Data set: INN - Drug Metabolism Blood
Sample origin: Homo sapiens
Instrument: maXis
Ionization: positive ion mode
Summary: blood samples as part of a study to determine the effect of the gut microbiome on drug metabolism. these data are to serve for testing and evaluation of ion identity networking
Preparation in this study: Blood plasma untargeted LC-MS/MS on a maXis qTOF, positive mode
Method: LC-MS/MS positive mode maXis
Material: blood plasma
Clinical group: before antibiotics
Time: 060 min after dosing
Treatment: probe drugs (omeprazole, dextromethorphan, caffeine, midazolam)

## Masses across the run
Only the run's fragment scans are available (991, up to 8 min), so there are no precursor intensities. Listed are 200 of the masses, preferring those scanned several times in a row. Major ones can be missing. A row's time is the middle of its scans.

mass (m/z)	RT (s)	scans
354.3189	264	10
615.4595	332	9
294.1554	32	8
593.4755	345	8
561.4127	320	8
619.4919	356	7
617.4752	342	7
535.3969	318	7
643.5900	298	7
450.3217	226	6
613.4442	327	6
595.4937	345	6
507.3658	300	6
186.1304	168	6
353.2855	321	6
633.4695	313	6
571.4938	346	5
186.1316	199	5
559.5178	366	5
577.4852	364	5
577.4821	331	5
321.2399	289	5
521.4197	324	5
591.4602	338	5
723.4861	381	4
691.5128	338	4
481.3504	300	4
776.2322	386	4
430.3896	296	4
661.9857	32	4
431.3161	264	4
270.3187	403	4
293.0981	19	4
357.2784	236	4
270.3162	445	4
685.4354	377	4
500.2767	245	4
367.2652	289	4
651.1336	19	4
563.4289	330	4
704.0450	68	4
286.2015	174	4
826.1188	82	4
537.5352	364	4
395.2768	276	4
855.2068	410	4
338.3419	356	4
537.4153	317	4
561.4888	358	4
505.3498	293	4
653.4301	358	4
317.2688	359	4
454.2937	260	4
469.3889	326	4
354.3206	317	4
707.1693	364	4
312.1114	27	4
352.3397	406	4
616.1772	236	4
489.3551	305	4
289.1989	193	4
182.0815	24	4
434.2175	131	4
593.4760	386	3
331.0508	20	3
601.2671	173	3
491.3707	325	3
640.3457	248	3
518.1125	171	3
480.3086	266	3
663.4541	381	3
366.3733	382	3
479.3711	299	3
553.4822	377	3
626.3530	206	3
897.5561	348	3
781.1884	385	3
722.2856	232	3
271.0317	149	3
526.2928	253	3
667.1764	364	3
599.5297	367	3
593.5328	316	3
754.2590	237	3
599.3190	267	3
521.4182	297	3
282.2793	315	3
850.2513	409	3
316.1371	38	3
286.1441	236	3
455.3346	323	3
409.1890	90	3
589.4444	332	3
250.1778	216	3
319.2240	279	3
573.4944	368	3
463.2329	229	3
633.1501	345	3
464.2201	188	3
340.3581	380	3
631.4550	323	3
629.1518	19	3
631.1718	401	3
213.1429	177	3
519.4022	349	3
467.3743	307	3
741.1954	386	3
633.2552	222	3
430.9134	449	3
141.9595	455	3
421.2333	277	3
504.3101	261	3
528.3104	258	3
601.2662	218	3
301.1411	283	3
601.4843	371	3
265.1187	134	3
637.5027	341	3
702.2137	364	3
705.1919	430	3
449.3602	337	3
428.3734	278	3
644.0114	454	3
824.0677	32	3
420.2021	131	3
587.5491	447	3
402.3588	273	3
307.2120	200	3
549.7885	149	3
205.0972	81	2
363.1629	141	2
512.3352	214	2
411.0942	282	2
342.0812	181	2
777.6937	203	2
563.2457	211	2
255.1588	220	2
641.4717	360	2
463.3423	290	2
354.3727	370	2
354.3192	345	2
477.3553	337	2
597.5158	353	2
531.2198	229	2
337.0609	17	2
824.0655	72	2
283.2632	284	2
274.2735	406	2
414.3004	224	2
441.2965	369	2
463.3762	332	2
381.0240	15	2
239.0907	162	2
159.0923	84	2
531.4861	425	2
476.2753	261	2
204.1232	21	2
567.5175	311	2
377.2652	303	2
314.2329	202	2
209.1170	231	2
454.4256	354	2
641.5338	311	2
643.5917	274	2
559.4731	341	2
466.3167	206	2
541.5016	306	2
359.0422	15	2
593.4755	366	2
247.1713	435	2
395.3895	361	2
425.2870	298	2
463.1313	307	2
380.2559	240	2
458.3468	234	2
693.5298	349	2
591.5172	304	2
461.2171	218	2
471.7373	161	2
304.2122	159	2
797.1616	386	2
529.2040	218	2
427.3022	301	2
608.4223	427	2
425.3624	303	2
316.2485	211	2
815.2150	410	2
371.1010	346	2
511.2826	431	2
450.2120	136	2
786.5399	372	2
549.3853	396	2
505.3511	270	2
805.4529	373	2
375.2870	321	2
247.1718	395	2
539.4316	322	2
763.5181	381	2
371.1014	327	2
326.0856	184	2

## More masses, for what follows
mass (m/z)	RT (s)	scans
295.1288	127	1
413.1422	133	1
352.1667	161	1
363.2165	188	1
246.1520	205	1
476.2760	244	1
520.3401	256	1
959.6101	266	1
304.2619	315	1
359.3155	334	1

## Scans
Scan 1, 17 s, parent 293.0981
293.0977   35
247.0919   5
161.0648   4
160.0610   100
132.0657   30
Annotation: Level 2: EDTA | C10H16N2O8 | [M+H]+ | O=C(O)CN(CCN(CC(=O)O)CC(=O)O)CC(=O)O. (Organic acids and derivatives / Carboxylic acids and derivatives).
Peak formulas, by exact mass:
- 132.0657 C5H10NO3+
- 160.0610 C6H10NO4+ (piece *CCN(CC(=O)O)CC(=O)O)
- 247.0919 C9H15N2O6+ (loss of CH2O2)
- 293.0977 C10H17N2O8+ (precursor)

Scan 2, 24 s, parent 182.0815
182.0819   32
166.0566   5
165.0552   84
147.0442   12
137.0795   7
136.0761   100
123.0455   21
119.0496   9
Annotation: Level 2: Tyrosine | C9H11NO3 | [M+H]+ | NC(Cc1ccc(O)cc1)C(=O)O.
Peak formulas, by exact mass:
- 119.0496 C8H7O+ (loss of CH5NO2)
- 123.0455 C7H7O2+ (loss of C2H5NO)
- 136.0761 C8H10NO+ (loss of CH2O2)
- 147.0442 C9H7O2+ (loss of H2O + NH3)
- 165.0552 C9H9O3+ (loss of NH3)
- 182.0819 C9H12NO3+ (precursor)

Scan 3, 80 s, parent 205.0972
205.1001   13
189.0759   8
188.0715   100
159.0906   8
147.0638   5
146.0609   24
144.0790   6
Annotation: Level 2: Tryptophan | C11H12N2O2 | [M+H]+ | NC(Cc1c[nH]c2ccccc12)C(=O)O Could also be O=C(O)CNCc1c[nH]c2ccccc12. Compound class: Indoles and derivatives.
Peak formulas, by exact mass:
- 144.0790 C10H10N+ (loss of CH3NO2)
- 146.0609 C9H8NO+ (loss of C2H5NO)
- 159.0906 C10H11N2+ (loss of CH2O2)
- 188.0715 C11H10NO2+ (loss of NH3)

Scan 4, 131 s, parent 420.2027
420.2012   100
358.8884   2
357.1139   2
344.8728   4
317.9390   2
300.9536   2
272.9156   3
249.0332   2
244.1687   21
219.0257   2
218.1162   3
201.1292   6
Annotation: Tentatively O=C(O)C1OC(Oc2ccc3c(c2)C24CCCCC2C(C3)NCC4)C(O)C(O)C1O or a related isomer (C22H29NO7, [M+H]+).
Peak formulas, by exact mass:
- 201.1292 C14H17O+
- 218.1162 C13H16NO2+
- 244.1687 C16H22NO+
- 420.2012 C22H30NO7+ (precursor)

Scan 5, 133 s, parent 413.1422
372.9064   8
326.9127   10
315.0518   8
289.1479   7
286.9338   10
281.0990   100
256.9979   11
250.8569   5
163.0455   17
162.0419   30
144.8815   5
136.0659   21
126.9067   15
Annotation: Tentatively N6-Threonylcarbamoyladenosine, CC(O)C(NC(=O)Nc1ncnc2c1ncn2C1OC(CO)C(O)C1O)C(=O)O (C15H20N6O8, [M+H]+).
Structure candidates for C15H20N6O8 [M+H]+, most likely first:
- N6-Threonylcarbamoyladenosine, CC(O)C(NC(=O)Nc1ncnc2c1ncn2C1OC(CO)C(O)C1O)C(=O)O, p=0.68
- CC(O)C(NC(=O)Nc1ncnc2c1ncn2C1(CO)OCC(O)C1O)C(=O)O, p=0.07
- CC(O)C(NC(=O)Nc1ncnc2c1ncn2C1(O)COC(CO)C1O)C(=O)O, p=0.04
- something else, p=0.21
Peak formulas, by exact mass:
- 162.0419 C6H4N5O+
- 281.0990 C10H13N6O4+

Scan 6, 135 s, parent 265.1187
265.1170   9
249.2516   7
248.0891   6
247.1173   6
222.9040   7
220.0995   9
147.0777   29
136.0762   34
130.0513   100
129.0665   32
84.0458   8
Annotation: [M+H]+, C13H16N2O4, NC(=O)CCC(NC(=O)Cc1ccccc1)C(=O)O, Phenylacetylglutamine [level 2].
Peak formulas, by exact mass:
- 84.0458 C4H6NO+
- 129.0665 C5H9N2O2+
- 130.0513 C5H8NO3+ (piece *C(CCC(N)=O)C(=O)O)
- 136.0762 C8H10NO+ (piece *NC(=O)Cc1ccccc1)
- 147.0777 C5H11N2O3+ (piece *NC(CCC(N)=O)C(=O)O)
- 248.0891 C13H14NO4+ (loss of NH3)
- 265.1170 C13H17N2O4+ (precursor)

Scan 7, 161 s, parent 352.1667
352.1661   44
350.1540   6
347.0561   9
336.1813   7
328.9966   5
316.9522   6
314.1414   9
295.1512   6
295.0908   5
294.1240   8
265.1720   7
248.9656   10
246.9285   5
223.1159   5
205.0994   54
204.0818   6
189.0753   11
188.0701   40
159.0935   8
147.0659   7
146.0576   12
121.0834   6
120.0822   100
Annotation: [M+H]+ of C20H21N3O3: H-phe-trp-oh, NC(Cc1ccccc1)C(=O)NC(Cc1c[nH]c2ccccc12)C(=O)O, or an isomer much like it. Likely class: Carboxylic acids and derivatives.
Peak formulas, by exact mass:
- 120.0822 C8H10N+
- 146.0576 C4H8N3O3+
- 159.0935 C10H11N2+
- 188.0701 C11H10NO2+
- 204.0818 C15H10N+
- 265.1720 C18H21N2+ (loss of C2HNO3)
- 294.1240 C17H16N3O2+ (loss of C3H6O)
- 352.1661 C20H22N3O3+ (precursor)

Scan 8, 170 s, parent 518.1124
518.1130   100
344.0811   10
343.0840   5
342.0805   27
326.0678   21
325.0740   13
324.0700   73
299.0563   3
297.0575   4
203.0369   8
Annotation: Tentatively 1-hydroxymidazolam beta-glucuronide, O=C(O)C1OC(OCc2ncc3n2-c2ccc(Cl)cc2C(c2ccccc2F)=NC3)C(O)C(O)C1O or a related isomer (C24H21ClFN3O7, [M+H]+). Likely class: Benzodiazepines.
Peak formulas, by exact mass:
- 342.0805 C18H14ClFN3O+
- 518.1130 C24H22ClFN3O7+ (precursor)

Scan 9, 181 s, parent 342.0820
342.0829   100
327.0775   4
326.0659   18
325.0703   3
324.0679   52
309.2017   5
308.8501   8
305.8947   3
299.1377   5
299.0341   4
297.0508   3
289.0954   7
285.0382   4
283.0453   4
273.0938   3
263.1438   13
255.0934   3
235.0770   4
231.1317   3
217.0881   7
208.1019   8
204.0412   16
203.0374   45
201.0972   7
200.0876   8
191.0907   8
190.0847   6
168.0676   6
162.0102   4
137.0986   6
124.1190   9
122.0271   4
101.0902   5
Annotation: Likely alpha-Hydroxymidazolam, OCc1ncc2n1-c1ccc(Cl)cc1C(c1ccccc1F)=NC2 (C18H13ClFN3O, [M+H]+). Likely class: Benzodiazepines.
Structure candidates for C18H13ClFN3O [M+H]+, most likely first:
- alpha-Hydroxymidazolam, OCc1ncc2n1-c1ccc(Cl)cc1C(c1ccccc1F)=NC2, p=0.79
- something else, p=0.21
Peak formulas, by exact mass:
- 200.0876 C13H11FN+
- 283.0453 C16H9ClFN2+ (loss of C2H5NO)
- 324.0679 C18H12ClFN3+ (loss of H2O)
- 342.0829 C18H14ClFN3O+ (precursor)

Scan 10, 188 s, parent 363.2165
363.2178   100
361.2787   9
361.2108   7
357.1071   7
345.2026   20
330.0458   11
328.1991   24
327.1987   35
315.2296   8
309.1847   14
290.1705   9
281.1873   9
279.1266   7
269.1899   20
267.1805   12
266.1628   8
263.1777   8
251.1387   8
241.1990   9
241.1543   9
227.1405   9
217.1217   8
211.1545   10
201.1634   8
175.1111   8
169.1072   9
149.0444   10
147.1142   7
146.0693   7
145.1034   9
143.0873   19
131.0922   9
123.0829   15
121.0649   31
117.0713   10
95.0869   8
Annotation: Tentatively Hydrocortisone, CC12CCC(=O)C=C1CCC1C2C(O)CC2(C)C1CCC2(O)C(=O)CO or a related isomer (C21H30O5, [M+H]+).

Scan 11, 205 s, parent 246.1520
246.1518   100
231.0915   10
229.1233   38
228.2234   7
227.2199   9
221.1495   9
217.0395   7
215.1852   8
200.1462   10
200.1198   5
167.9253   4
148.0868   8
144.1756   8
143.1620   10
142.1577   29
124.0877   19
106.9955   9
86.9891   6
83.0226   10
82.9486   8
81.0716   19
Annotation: Tentatively 2-octyl-1,3-thiazolidine-4-carboxylic acid, CCCCCCCCC1NC(C(=O)O)CS1 (C12H23NO2S, [M+H]+). Likely class: Carboxylic acids and derivatives. This scan alone may not settle the call.
Structure candidates for C12H23NO2S [M+H]+, most likely first:
- 2-octyl-1,3-thiazolidine-4-carboxylic acid, CCCCCCCCC1NC(C(=O)O)CS1, p=0.64
- something else, p=0.36
Peak formulas, by exact mass:
- 81.0716 C6H9+
- 86.9891 C3H3OS+
- 142.1577 C9H20N+
- 144.1756 C9H22N+
- 200.1462 C11H22NS+ (loss of CH2O2)
- 229.1233 C12H21O2S+ (loss of NH3)
- 246.1518 C12H24NO2S+ (precursor)

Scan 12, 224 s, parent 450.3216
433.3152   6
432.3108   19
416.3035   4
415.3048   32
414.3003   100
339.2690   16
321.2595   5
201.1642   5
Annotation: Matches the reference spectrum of Glycoursodeoxycholic acid. Formula C26H43NO5, ion [M+H]+, structure CC(CCC(=O)NCC(=O)O)C1CCC2C3C(O)CC4CC(O)CCC4(C)C3CCC12C. Ambiguous: Glycohyodeoxycholic acid (CC(CCC(=O)NCC(=O)O)C1CCC2C3CC(O)C4CC(O)CCC4(C)C3CCC12C) fits too.
Peak formulas, by exact mass:
- 201.1642 C15H21+
- 321.2595 C24H33+
- 339.2690 C24H35O+
- 414.3003 C26H40NO3+ (loss of 2 H2O)
- 432.3108 C26H42NO4+ (loss of H2O)

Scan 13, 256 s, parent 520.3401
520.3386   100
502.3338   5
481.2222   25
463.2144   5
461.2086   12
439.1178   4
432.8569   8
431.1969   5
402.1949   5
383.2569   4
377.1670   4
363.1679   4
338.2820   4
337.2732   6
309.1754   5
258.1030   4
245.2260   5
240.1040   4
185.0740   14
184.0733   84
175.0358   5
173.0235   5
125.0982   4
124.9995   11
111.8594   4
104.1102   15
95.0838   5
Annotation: Tentatively the lipid LPC 18:2 (C26H50NO7P, [M+H]+).
Peak formulas, by exact mass:
- 95.0838 C7H11+
- 124.9995 C2H6O4P+
- 175.0358 C3H12O6P+
- 184.0733 C5H15NO4P+
- 240.1040 C15H14NO2+
- 245.2260 C18H29+
- 337.2732 C21H37O3+
- 502.3338 C26H49NO6P+ (loss of H2O)
- 520.3386 C26H51NO7P+ (precursor)

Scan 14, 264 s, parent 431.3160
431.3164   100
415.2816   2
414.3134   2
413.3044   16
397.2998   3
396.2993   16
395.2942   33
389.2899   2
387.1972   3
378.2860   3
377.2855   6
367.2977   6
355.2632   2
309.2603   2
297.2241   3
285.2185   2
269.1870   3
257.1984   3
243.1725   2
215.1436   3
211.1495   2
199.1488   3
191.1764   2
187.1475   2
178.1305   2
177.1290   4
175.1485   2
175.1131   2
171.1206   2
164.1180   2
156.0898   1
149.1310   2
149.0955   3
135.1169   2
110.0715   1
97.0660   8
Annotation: C27H42O4, [M+H]+: CC(CCCC(C)C1CCC2C3C(O)CC4=CC(=O)CCC4(C)C3CCC12C)C(=O)O or an isomer (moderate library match). Compound class: Lipids and lipid-like molecules > Steroids and steroid derivatives.
Peak formulas, by exact mass:
- 97.0660 C6H9O+
- 135.1169 C10H15+
- 149.0955 C10H13O+
- 175.1131 C12H15O+
- 177.1290 C12H17O+
- 187.1475 C14H19+
- 211.1495 C16H19+
- 215.1436 C15H19O+
- 243.1725 C17H23O+
- 269.1870 C19H25O+
- 297.2241 C21H29O+
- 367.2977 C26H39O+ (loss of CH2O2 + H2O)
- 377.2855 C27H37O+ (loss of 3 H2O)
- 395.2942 C27H39O2+ (loss of 2 H2O)
- 413.3044 C27H41O3+ (loss of H2O)
- 431.3164 C27H43O4+ (precursor)

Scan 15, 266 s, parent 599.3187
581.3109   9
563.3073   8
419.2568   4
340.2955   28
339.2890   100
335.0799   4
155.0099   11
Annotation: Probably LPI 18:1, C27H51O12P, as [M+H]+.
Peak formulas, by exact mass:
- 155.0099 C3H8O5P+
- 339.2890 C21H39O3+
- 419.2568 C21H40O6P+
- 581.3109 C27H50O11P+ (loss of H2O)

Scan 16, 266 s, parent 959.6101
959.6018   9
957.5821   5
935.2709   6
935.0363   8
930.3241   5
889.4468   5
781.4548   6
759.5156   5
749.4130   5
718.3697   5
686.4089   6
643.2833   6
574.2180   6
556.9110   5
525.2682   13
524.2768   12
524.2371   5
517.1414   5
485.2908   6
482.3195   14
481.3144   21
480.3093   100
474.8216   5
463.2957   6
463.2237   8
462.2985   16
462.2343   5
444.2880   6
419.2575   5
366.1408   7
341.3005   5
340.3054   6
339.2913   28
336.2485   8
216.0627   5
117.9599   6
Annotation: Tentatively the lipid LPE 18:1 (C23H46NO7P, [2M+H]+). Another ion of the same compound would help confirm this.
Peak formulas, by exact mass:
- 216.0627 C5H15NO6P+
- 574.2180 C22H42NO12P2+
- 718.3697 C31H62NO13P2+
- 749.4130 C32H67N2O13P2+
- 959.6018 C46H93N2O14P2+ (precursor)

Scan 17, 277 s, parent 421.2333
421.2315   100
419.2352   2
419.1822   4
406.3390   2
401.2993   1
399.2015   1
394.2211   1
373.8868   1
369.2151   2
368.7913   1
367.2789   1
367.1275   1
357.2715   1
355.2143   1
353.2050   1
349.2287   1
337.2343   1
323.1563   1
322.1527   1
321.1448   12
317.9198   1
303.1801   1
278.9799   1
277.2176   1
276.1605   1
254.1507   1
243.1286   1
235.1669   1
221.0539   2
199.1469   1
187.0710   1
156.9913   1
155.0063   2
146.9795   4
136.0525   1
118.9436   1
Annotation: Tentatively Tri(butoxyethyl)phosphate, CCCCOCCOP(=O)(OCCOCCCC)OCCOCCCC (C18H39O7P, [M+Na]+).

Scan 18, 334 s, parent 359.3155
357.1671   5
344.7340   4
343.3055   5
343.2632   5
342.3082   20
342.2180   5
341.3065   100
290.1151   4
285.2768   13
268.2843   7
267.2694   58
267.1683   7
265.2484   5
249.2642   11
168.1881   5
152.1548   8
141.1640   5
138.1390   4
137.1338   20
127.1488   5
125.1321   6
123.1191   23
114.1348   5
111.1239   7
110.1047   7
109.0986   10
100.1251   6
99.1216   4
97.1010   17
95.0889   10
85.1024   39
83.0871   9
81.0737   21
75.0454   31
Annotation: Probably MG 18:0, C21H42O4, as [M+H]+.
Peak formulas, by exact mass:
- 75.0454 C3H7O2+
- 83.0871 C6H11+
- 85.1024 C6H13+
- 97.1010 C7H13+
- 125.1321 C9H17+
- 127.1488 C9H19+
- 137.1338 C10H17+
- 141.1640 C10H21+
- 267.2694 C18H35O+ (loss of C3H8O3)
- 285.2768 C18H37O2+ (loss of C3H6O2)
- 341.3065 C21H41O3+ (loss of H2O)

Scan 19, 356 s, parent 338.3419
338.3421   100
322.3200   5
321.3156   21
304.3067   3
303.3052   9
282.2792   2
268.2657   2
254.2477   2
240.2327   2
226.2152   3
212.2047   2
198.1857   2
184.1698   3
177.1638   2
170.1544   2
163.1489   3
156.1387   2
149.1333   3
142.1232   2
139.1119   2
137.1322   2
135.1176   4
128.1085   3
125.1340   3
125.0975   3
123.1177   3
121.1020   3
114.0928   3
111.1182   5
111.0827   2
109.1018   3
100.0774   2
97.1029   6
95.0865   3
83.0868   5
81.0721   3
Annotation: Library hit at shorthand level: FA 22:1 amide | C22H43NO | [M+H]+.
Peak formulas, by exact mass:
- 83.0868 C6H11+
- 95.0865 C7H11+
- 97.1029 C7H13+
- 100.0774 C5H10NO+
- 109.1018 C8H13+
- 111.1182 C8H15+
- 114.0928 C6H12NO+
- 121.1020 C9H13+
- 123.1177 C9H15+
- 125.0975 C8H13O+
- 125.1340 C9H17+
- 128.1085 C7H14NO+
- 135.1176 C10H15+
- 137.1322 C10H17+
- 139.1119 C9H15O+
- 142.1232 C8H16NO+
- 149.1333 C11H17+
- 156.1387 C9H18NO+
- 163.1489 C12H19+
- 170.1544 C10H20NO+
- 177.1638 C13H21+
- 184.1698 C11H22NO+
- 198.1857 C12H24NO+
- 226.2152 C14H28NO+
- 240.2327 C15H30NO+ (loss of C7H14)
- 254.2477 C16H32NO+ (loss of C6H12)
- 268.2657 C17H34NO+ (loss of C5H10)
- 282.2792 C18H36NO+ (loss of C4H8)
- 303.3052 C22H39+ (loss of H2O + NH3)
- 321.3156 C22H41O+ (loss of NH3)
- 338.3421 C22H44NO+ (precursor)

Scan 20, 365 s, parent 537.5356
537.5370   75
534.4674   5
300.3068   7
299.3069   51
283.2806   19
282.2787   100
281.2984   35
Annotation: Tentatively N-[2-(hexadecanoylamino)ethyl]hexadecanamide, CCCCCCCCCCCCCCCC(=O)NCCNC(=O)CCCCCCCCCCCCCCC or a related isomer (C34H68N2O2, [M+H]+). Likely class: Fatty Acyls.
Peak formulas, by exact mass:
- 281.2984 C18H37N2+
- 282.2787 C18H36NO+
- 299.3069 C18H39N2O+
- 537.5370 C34H69N2O2+ (precursor)

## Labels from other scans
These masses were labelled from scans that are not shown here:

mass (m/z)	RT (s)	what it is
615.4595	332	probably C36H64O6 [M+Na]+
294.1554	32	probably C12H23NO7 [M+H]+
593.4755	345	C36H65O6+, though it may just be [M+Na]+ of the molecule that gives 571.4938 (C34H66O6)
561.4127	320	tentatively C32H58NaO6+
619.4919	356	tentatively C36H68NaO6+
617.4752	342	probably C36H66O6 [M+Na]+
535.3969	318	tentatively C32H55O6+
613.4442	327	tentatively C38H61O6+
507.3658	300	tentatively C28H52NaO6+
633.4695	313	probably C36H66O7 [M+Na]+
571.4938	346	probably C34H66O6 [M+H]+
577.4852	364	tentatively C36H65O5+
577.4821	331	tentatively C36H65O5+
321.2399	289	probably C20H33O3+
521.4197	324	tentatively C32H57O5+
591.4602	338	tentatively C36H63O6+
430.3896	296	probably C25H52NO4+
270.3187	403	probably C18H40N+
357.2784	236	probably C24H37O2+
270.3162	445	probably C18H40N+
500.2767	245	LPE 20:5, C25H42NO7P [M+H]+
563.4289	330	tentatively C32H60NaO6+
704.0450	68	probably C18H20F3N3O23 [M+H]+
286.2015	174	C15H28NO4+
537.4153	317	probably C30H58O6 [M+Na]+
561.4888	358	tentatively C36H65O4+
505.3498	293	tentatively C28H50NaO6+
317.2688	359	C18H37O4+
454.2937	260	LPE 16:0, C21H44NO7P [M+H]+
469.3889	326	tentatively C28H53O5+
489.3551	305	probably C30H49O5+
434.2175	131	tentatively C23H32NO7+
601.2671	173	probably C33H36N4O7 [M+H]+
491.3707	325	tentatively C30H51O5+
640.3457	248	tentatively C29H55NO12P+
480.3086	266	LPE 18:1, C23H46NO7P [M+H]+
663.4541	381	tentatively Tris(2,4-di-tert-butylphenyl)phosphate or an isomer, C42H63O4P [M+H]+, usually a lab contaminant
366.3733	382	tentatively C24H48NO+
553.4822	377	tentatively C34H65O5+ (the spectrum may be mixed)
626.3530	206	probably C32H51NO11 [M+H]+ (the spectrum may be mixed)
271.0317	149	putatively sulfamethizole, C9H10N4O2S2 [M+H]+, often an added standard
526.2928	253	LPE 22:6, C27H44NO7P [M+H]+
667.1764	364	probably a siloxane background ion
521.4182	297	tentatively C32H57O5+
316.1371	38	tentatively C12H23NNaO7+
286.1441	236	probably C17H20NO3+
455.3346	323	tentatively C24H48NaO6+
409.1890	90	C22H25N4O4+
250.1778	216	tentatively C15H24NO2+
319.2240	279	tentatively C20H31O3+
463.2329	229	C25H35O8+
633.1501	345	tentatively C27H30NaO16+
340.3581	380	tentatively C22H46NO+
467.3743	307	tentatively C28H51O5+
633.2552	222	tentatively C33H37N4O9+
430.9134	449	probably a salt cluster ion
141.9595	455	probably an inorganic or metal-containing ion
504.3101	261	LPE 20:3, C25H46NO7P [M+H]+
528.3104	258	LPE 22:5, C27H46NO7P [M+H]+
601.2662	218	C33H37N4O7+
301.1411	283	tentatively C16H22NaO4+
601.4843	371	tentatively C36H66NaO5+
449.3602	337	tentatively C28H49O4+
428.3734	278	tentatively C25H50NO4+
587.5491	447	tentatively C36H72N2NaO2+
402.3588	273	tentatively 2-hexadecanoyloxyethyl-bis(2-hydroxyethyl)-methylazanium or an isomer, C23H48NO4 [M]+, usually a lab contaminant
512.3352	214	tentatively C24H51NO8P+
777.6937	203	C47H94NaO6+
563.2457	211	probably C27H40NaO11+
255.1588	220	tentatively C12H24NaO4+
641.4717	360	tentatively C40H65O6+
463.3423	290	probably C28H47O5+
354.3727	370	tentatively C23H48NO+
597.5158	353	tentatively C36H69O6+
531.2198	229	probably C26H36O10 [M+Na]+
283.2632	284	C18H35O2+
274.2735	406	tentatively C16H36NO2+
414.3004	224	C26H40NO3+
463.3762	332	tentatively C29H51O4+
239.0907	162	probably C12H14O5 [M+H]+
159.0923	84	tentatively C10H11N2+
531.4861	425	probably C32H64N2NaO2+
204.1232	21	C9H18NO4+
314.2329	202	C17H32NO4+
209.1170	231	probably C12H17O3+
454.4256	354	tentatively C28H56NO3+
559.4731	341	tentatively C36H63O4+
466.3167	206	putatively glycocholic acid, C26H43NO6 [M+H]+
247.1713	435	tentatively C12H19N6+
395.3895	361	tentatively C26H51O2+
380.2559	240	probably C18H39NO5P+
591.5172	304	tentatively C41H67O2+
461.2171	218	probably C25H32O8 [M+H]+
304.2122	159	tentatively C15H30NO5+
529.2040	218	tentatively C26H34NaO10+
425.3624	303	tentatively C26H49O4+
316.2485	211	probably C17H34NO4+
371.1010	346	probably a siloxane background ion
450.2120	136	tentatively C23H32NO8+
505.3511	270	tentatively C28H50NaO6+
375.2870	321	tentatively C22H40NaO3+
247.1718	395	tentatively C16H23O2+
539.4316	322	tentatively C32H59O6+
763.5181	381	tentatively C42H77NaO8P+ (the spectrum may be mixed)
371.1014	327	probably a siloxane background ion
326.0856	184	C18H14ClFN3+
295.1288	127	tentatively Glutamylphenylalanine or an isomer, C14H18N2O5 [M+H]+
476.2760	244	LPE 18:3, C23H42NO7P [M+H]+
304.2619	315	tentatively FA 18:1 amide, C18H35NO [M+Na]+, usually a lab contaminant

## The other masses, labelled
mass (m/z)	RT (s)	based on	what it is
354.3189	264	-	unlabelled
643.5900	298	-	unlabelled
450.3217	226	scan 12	putatively Glycoursodeoxycholic acid or an isomer, C26H43NO5 [M+H]+
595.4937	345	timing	probably [M+H]+ of the molecule that gives 617.4752 (C36H66O6)
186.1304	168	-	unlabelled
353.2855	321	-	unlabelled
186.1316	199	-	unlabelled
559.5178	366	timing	probably [M+Na]+ of the molecule that gives 537.5352 (tentatively N-[2-(hexadecanoylamino)ethyl]hexadecanamide or an isomer), usually a lab contaminant
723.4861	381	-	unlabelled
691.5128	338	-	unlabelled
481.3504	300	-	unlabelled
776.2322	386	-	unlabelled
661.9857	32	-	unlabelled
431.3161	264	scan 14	tentatively CC(CCCC(C)C1CCC2C3C(O)CC4=CC(=O)CCC4(C)C3CCC12C)C(=O)O or an isomer, C27H42O4 [M+H]+
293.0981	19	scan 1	putatively EDTA, C10H16N2O8 [M+H]+, usually a lab contaminant
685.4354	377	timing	probably [M+Na]+ of the molecule that gives 663.4541 (tentatively Tris(2,4-di-tert-butylphenyl)phosphate or an isomer), usually a lab contaminant
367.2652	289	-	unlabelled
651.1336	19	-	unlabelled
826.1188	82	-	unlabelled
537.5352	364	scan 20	tentatively N-[2-(hexadecanoylamino)ethyl]hexadecanamide or an isomer, C34H68N2O2 [M+H]+, usually a lab contaminant
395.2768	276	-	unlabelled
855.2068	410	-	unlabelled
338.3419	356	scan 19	putatively FA 22:1 amide, C22H43NO [M+H]+, usually a lab contaminant
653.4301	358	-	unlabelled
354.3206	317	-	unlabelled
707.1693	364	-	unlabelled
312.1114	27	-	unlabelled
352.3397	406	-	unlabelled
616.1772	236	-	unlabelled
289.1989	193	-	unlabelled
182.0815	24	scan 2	putatively Tyrosine, C9H11NO3 [M+H]+
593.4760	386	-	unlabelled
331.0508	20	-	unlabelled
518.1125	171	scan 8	tentatively 1-hydroxymidazolam beta-glucuronide or an isomer, C24H21ClFN3O7 [M+H]+
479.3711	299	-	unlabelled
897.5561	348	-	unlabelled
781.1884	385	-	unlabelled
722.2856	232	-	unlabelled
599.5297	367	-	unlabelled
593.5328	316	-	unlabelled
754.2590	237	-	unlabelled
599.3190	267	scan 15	likely LPI 18:1, C27H51O12P [M+H]+
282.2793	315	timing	probably [M+H]+ of the molecule that gives 304.2619 (tentatively FA 18:1 amide), usually a lab contaminant
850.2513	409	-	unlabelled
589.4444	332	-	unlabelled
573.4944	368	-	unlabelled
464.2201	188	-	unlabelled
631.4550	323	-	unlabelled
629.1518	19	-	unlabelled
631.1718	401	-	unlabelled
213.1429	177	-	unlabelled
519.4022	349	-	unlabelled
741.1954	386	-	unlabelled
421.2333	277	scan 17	tentatively Tri(butoxyethyl)phosphate, C18H39O7P [M+Na]+, usually a lab contaminant
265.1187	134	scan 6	putatively Phenylacetylglutamine, C13H16N2O4 [M+H]+
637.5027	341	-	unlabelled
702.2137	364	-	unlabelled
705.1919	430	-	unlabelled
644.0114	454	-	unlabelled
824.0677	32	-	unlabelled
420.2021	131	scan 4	tentatively O=C(O)C1OC(Oc2ccc3c(c2)C24CCCCC2C(C3)NCC4)C(O)C(O)C1O or an isomer, C22H29NO7 [M+H]+
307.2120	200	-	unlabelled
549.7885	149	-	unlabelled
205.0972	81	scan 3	putatively Tryptophan or an isomer, C11H12N2O2 [M+H]+
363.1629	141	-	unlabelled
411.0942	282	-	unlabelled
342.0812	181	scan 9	likely alpha-Hydroxymidazolam, C18H13ClFN3O [M+H]+
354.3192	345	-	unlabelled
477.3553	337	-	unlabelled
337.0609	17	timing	probably [M+2Na-H]+ of the molecule that gives 293.0981 (putatively EDTA), usually a lab contaminant
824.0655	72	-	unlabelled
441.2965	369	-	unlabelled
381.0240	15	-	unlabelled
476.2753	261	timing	probably [M+Na]+ of the molecule that gives 454.2937 (LPE 16:0)
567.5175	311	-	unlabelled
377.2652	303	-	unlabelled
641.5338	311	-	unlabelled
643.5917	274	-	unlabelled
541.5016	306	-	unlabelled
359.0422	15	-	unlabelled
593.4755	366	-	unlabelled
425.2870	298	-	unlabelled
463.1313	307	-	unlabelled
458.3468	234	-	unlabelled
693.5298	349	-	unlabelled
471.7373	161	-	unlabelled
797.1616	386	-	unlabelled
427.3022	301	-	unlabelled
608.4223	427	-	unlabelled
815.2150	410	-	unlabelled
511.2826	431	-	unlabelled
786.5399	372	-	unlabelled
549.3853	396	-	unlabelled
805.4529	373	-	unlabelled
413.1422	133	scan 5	tentatively N6-Threonylcarbamoyladenosine, C15H20N6O8 [M+H]+
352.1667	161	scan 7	H-phe-trp-oh or an isomer, C20H21N3O3 [M+H]+
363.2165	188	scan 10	tentatively Hydrocortisone or an isomer, C21H30O5 [M+H]+
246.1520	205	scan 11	tentatively 2-octyl-1,3-thiazolidine-4-carboxylic acid, C12H23NO2S [M+H]+
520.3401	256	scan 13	tentatively LPC 18:2, C26H50NO7P [M+H]+
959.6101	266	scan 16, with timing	probably [2M+H]+ of the molecule that gives 480.3086 (LPE 18:1)
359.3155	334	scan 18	likely MG 18:0, C21H42O4 [M+H]+

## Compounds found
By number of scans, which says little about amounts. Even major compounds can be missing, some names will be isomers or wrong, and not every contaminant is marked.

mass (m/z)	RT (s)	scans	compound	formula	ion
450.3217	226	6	putatively Glycoursodeoxycholic acid or an isomer	C26H43NO5	[M+H]+
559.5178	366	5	tentatively N-[2-(hexadecanoylamino)ethyl]hexadecanamide or an isomer, usually a lab contaminant	C34H68N2O2	probably [M+Na]+
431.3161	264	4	tentatively CC(CCCC(C)C1CCC2C3C(O)CC4=CC(=O)CCC4(C)C3CCC12C)C(=O)O or an isomer	C27H42O4	[M+H]+
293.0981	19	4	putatively EDTA, usually a lab contaminant	C10H16N2O8	[M+H]+
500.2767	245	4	LPE 20:5	C25H42NO7P	[M+H]+
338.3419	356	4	putatively FA 22:1 amide, usually a lab contaminant	C22H43NO	[M+H]+
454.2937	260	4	LPE 16:0	C21H44NO7P	[M+H]+
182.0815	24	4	putatively Tyrosine	C9H11NO3	[M+H]+
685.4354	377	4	tentatively Tris(2,4-di-tert-butylphenyl)phosphate or an isomer, usually a lab contaminant	C42H63O4P	probably [M+Na]+
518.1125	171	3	tentatively 1-hydroxymidazolam beta-glucuronide or an isomer	C24H21ClFN3O7	[M+H]+
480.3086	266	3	LPE 18:1	C23H46NO7P	[M+H]+
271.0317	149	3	putatively sulfamethizole, often an added standard	C9H10N4O2S2	[M+H]+
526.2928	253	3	LPE 22:6	C27H44NO7P	[M+H]+
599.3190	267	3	likely LPI 18:1	C27H51O12P	[M+H]+
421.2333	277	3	tentatively Tri(butoxyethyl)phosphate, usually a lab contaminant	C18H39O7P	[M+Na]+
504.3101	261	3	LPE 20:3	C25H46NO7P	[M+H]+
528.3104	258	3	LPE 22:5	C27H46NO7P	[M+H]+
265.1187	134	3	putatively Phenylacetylglutamine	C13H16N2O4	[M+H]+
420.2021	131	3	tentatively O=C(O)C1OC(Oc2ccc3c(c2)C24CCCCC2C(C3)NCC4)C(O)C(O)C1O or an isomer	C22H29NO7	[M+H]+
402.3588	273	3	tentatively 2-hexadecanoyloxyethyl-bis(2-hydroxyethyl)-methylazanium or an isomer, usually a lab contaminant	C23H48NO4	[M]+
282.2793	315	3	tentatively FA 18:1 amide, usually a lab contaminant	C18H35NO	probably [M+H]+
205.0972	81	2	putatively Tryptophan or an isomer	C11H12N2O2	[M+H]+
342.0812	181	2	likely alpha-Hydroxymidazolam	C18H13ClFN3O	[M+H]+
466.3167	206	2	putatively glycocholic acid	C26H43NO6	[M+H]+
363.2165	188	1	tentatively Hydrocortisone or an isomer	C21H30O5	[M+H]+
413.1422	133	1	tentatively N6-Threonylcarbamoyladenosine	C15H20N6O8	[M+H]+
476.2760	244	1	LPE 18:3	C23H42NO7P	[M+H]+
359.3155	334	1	likely MG 18:0	C21H42O4	[M+H]+
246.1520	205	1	tentatively 2-octyl-1,3-thiazolidine-4-carboxylic acid	C12H23NO2S	[M+H]+
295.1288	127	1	tentatively Glutamylphenylalanine or an isomer	C14H18N2O5	[M+H]+
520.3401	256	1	tentatively LPC 18:2	C26H50NO7P	[M+H]+
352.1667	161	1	H-phe-trp-oh or an isomer	C20H21N3O3	[M+H]+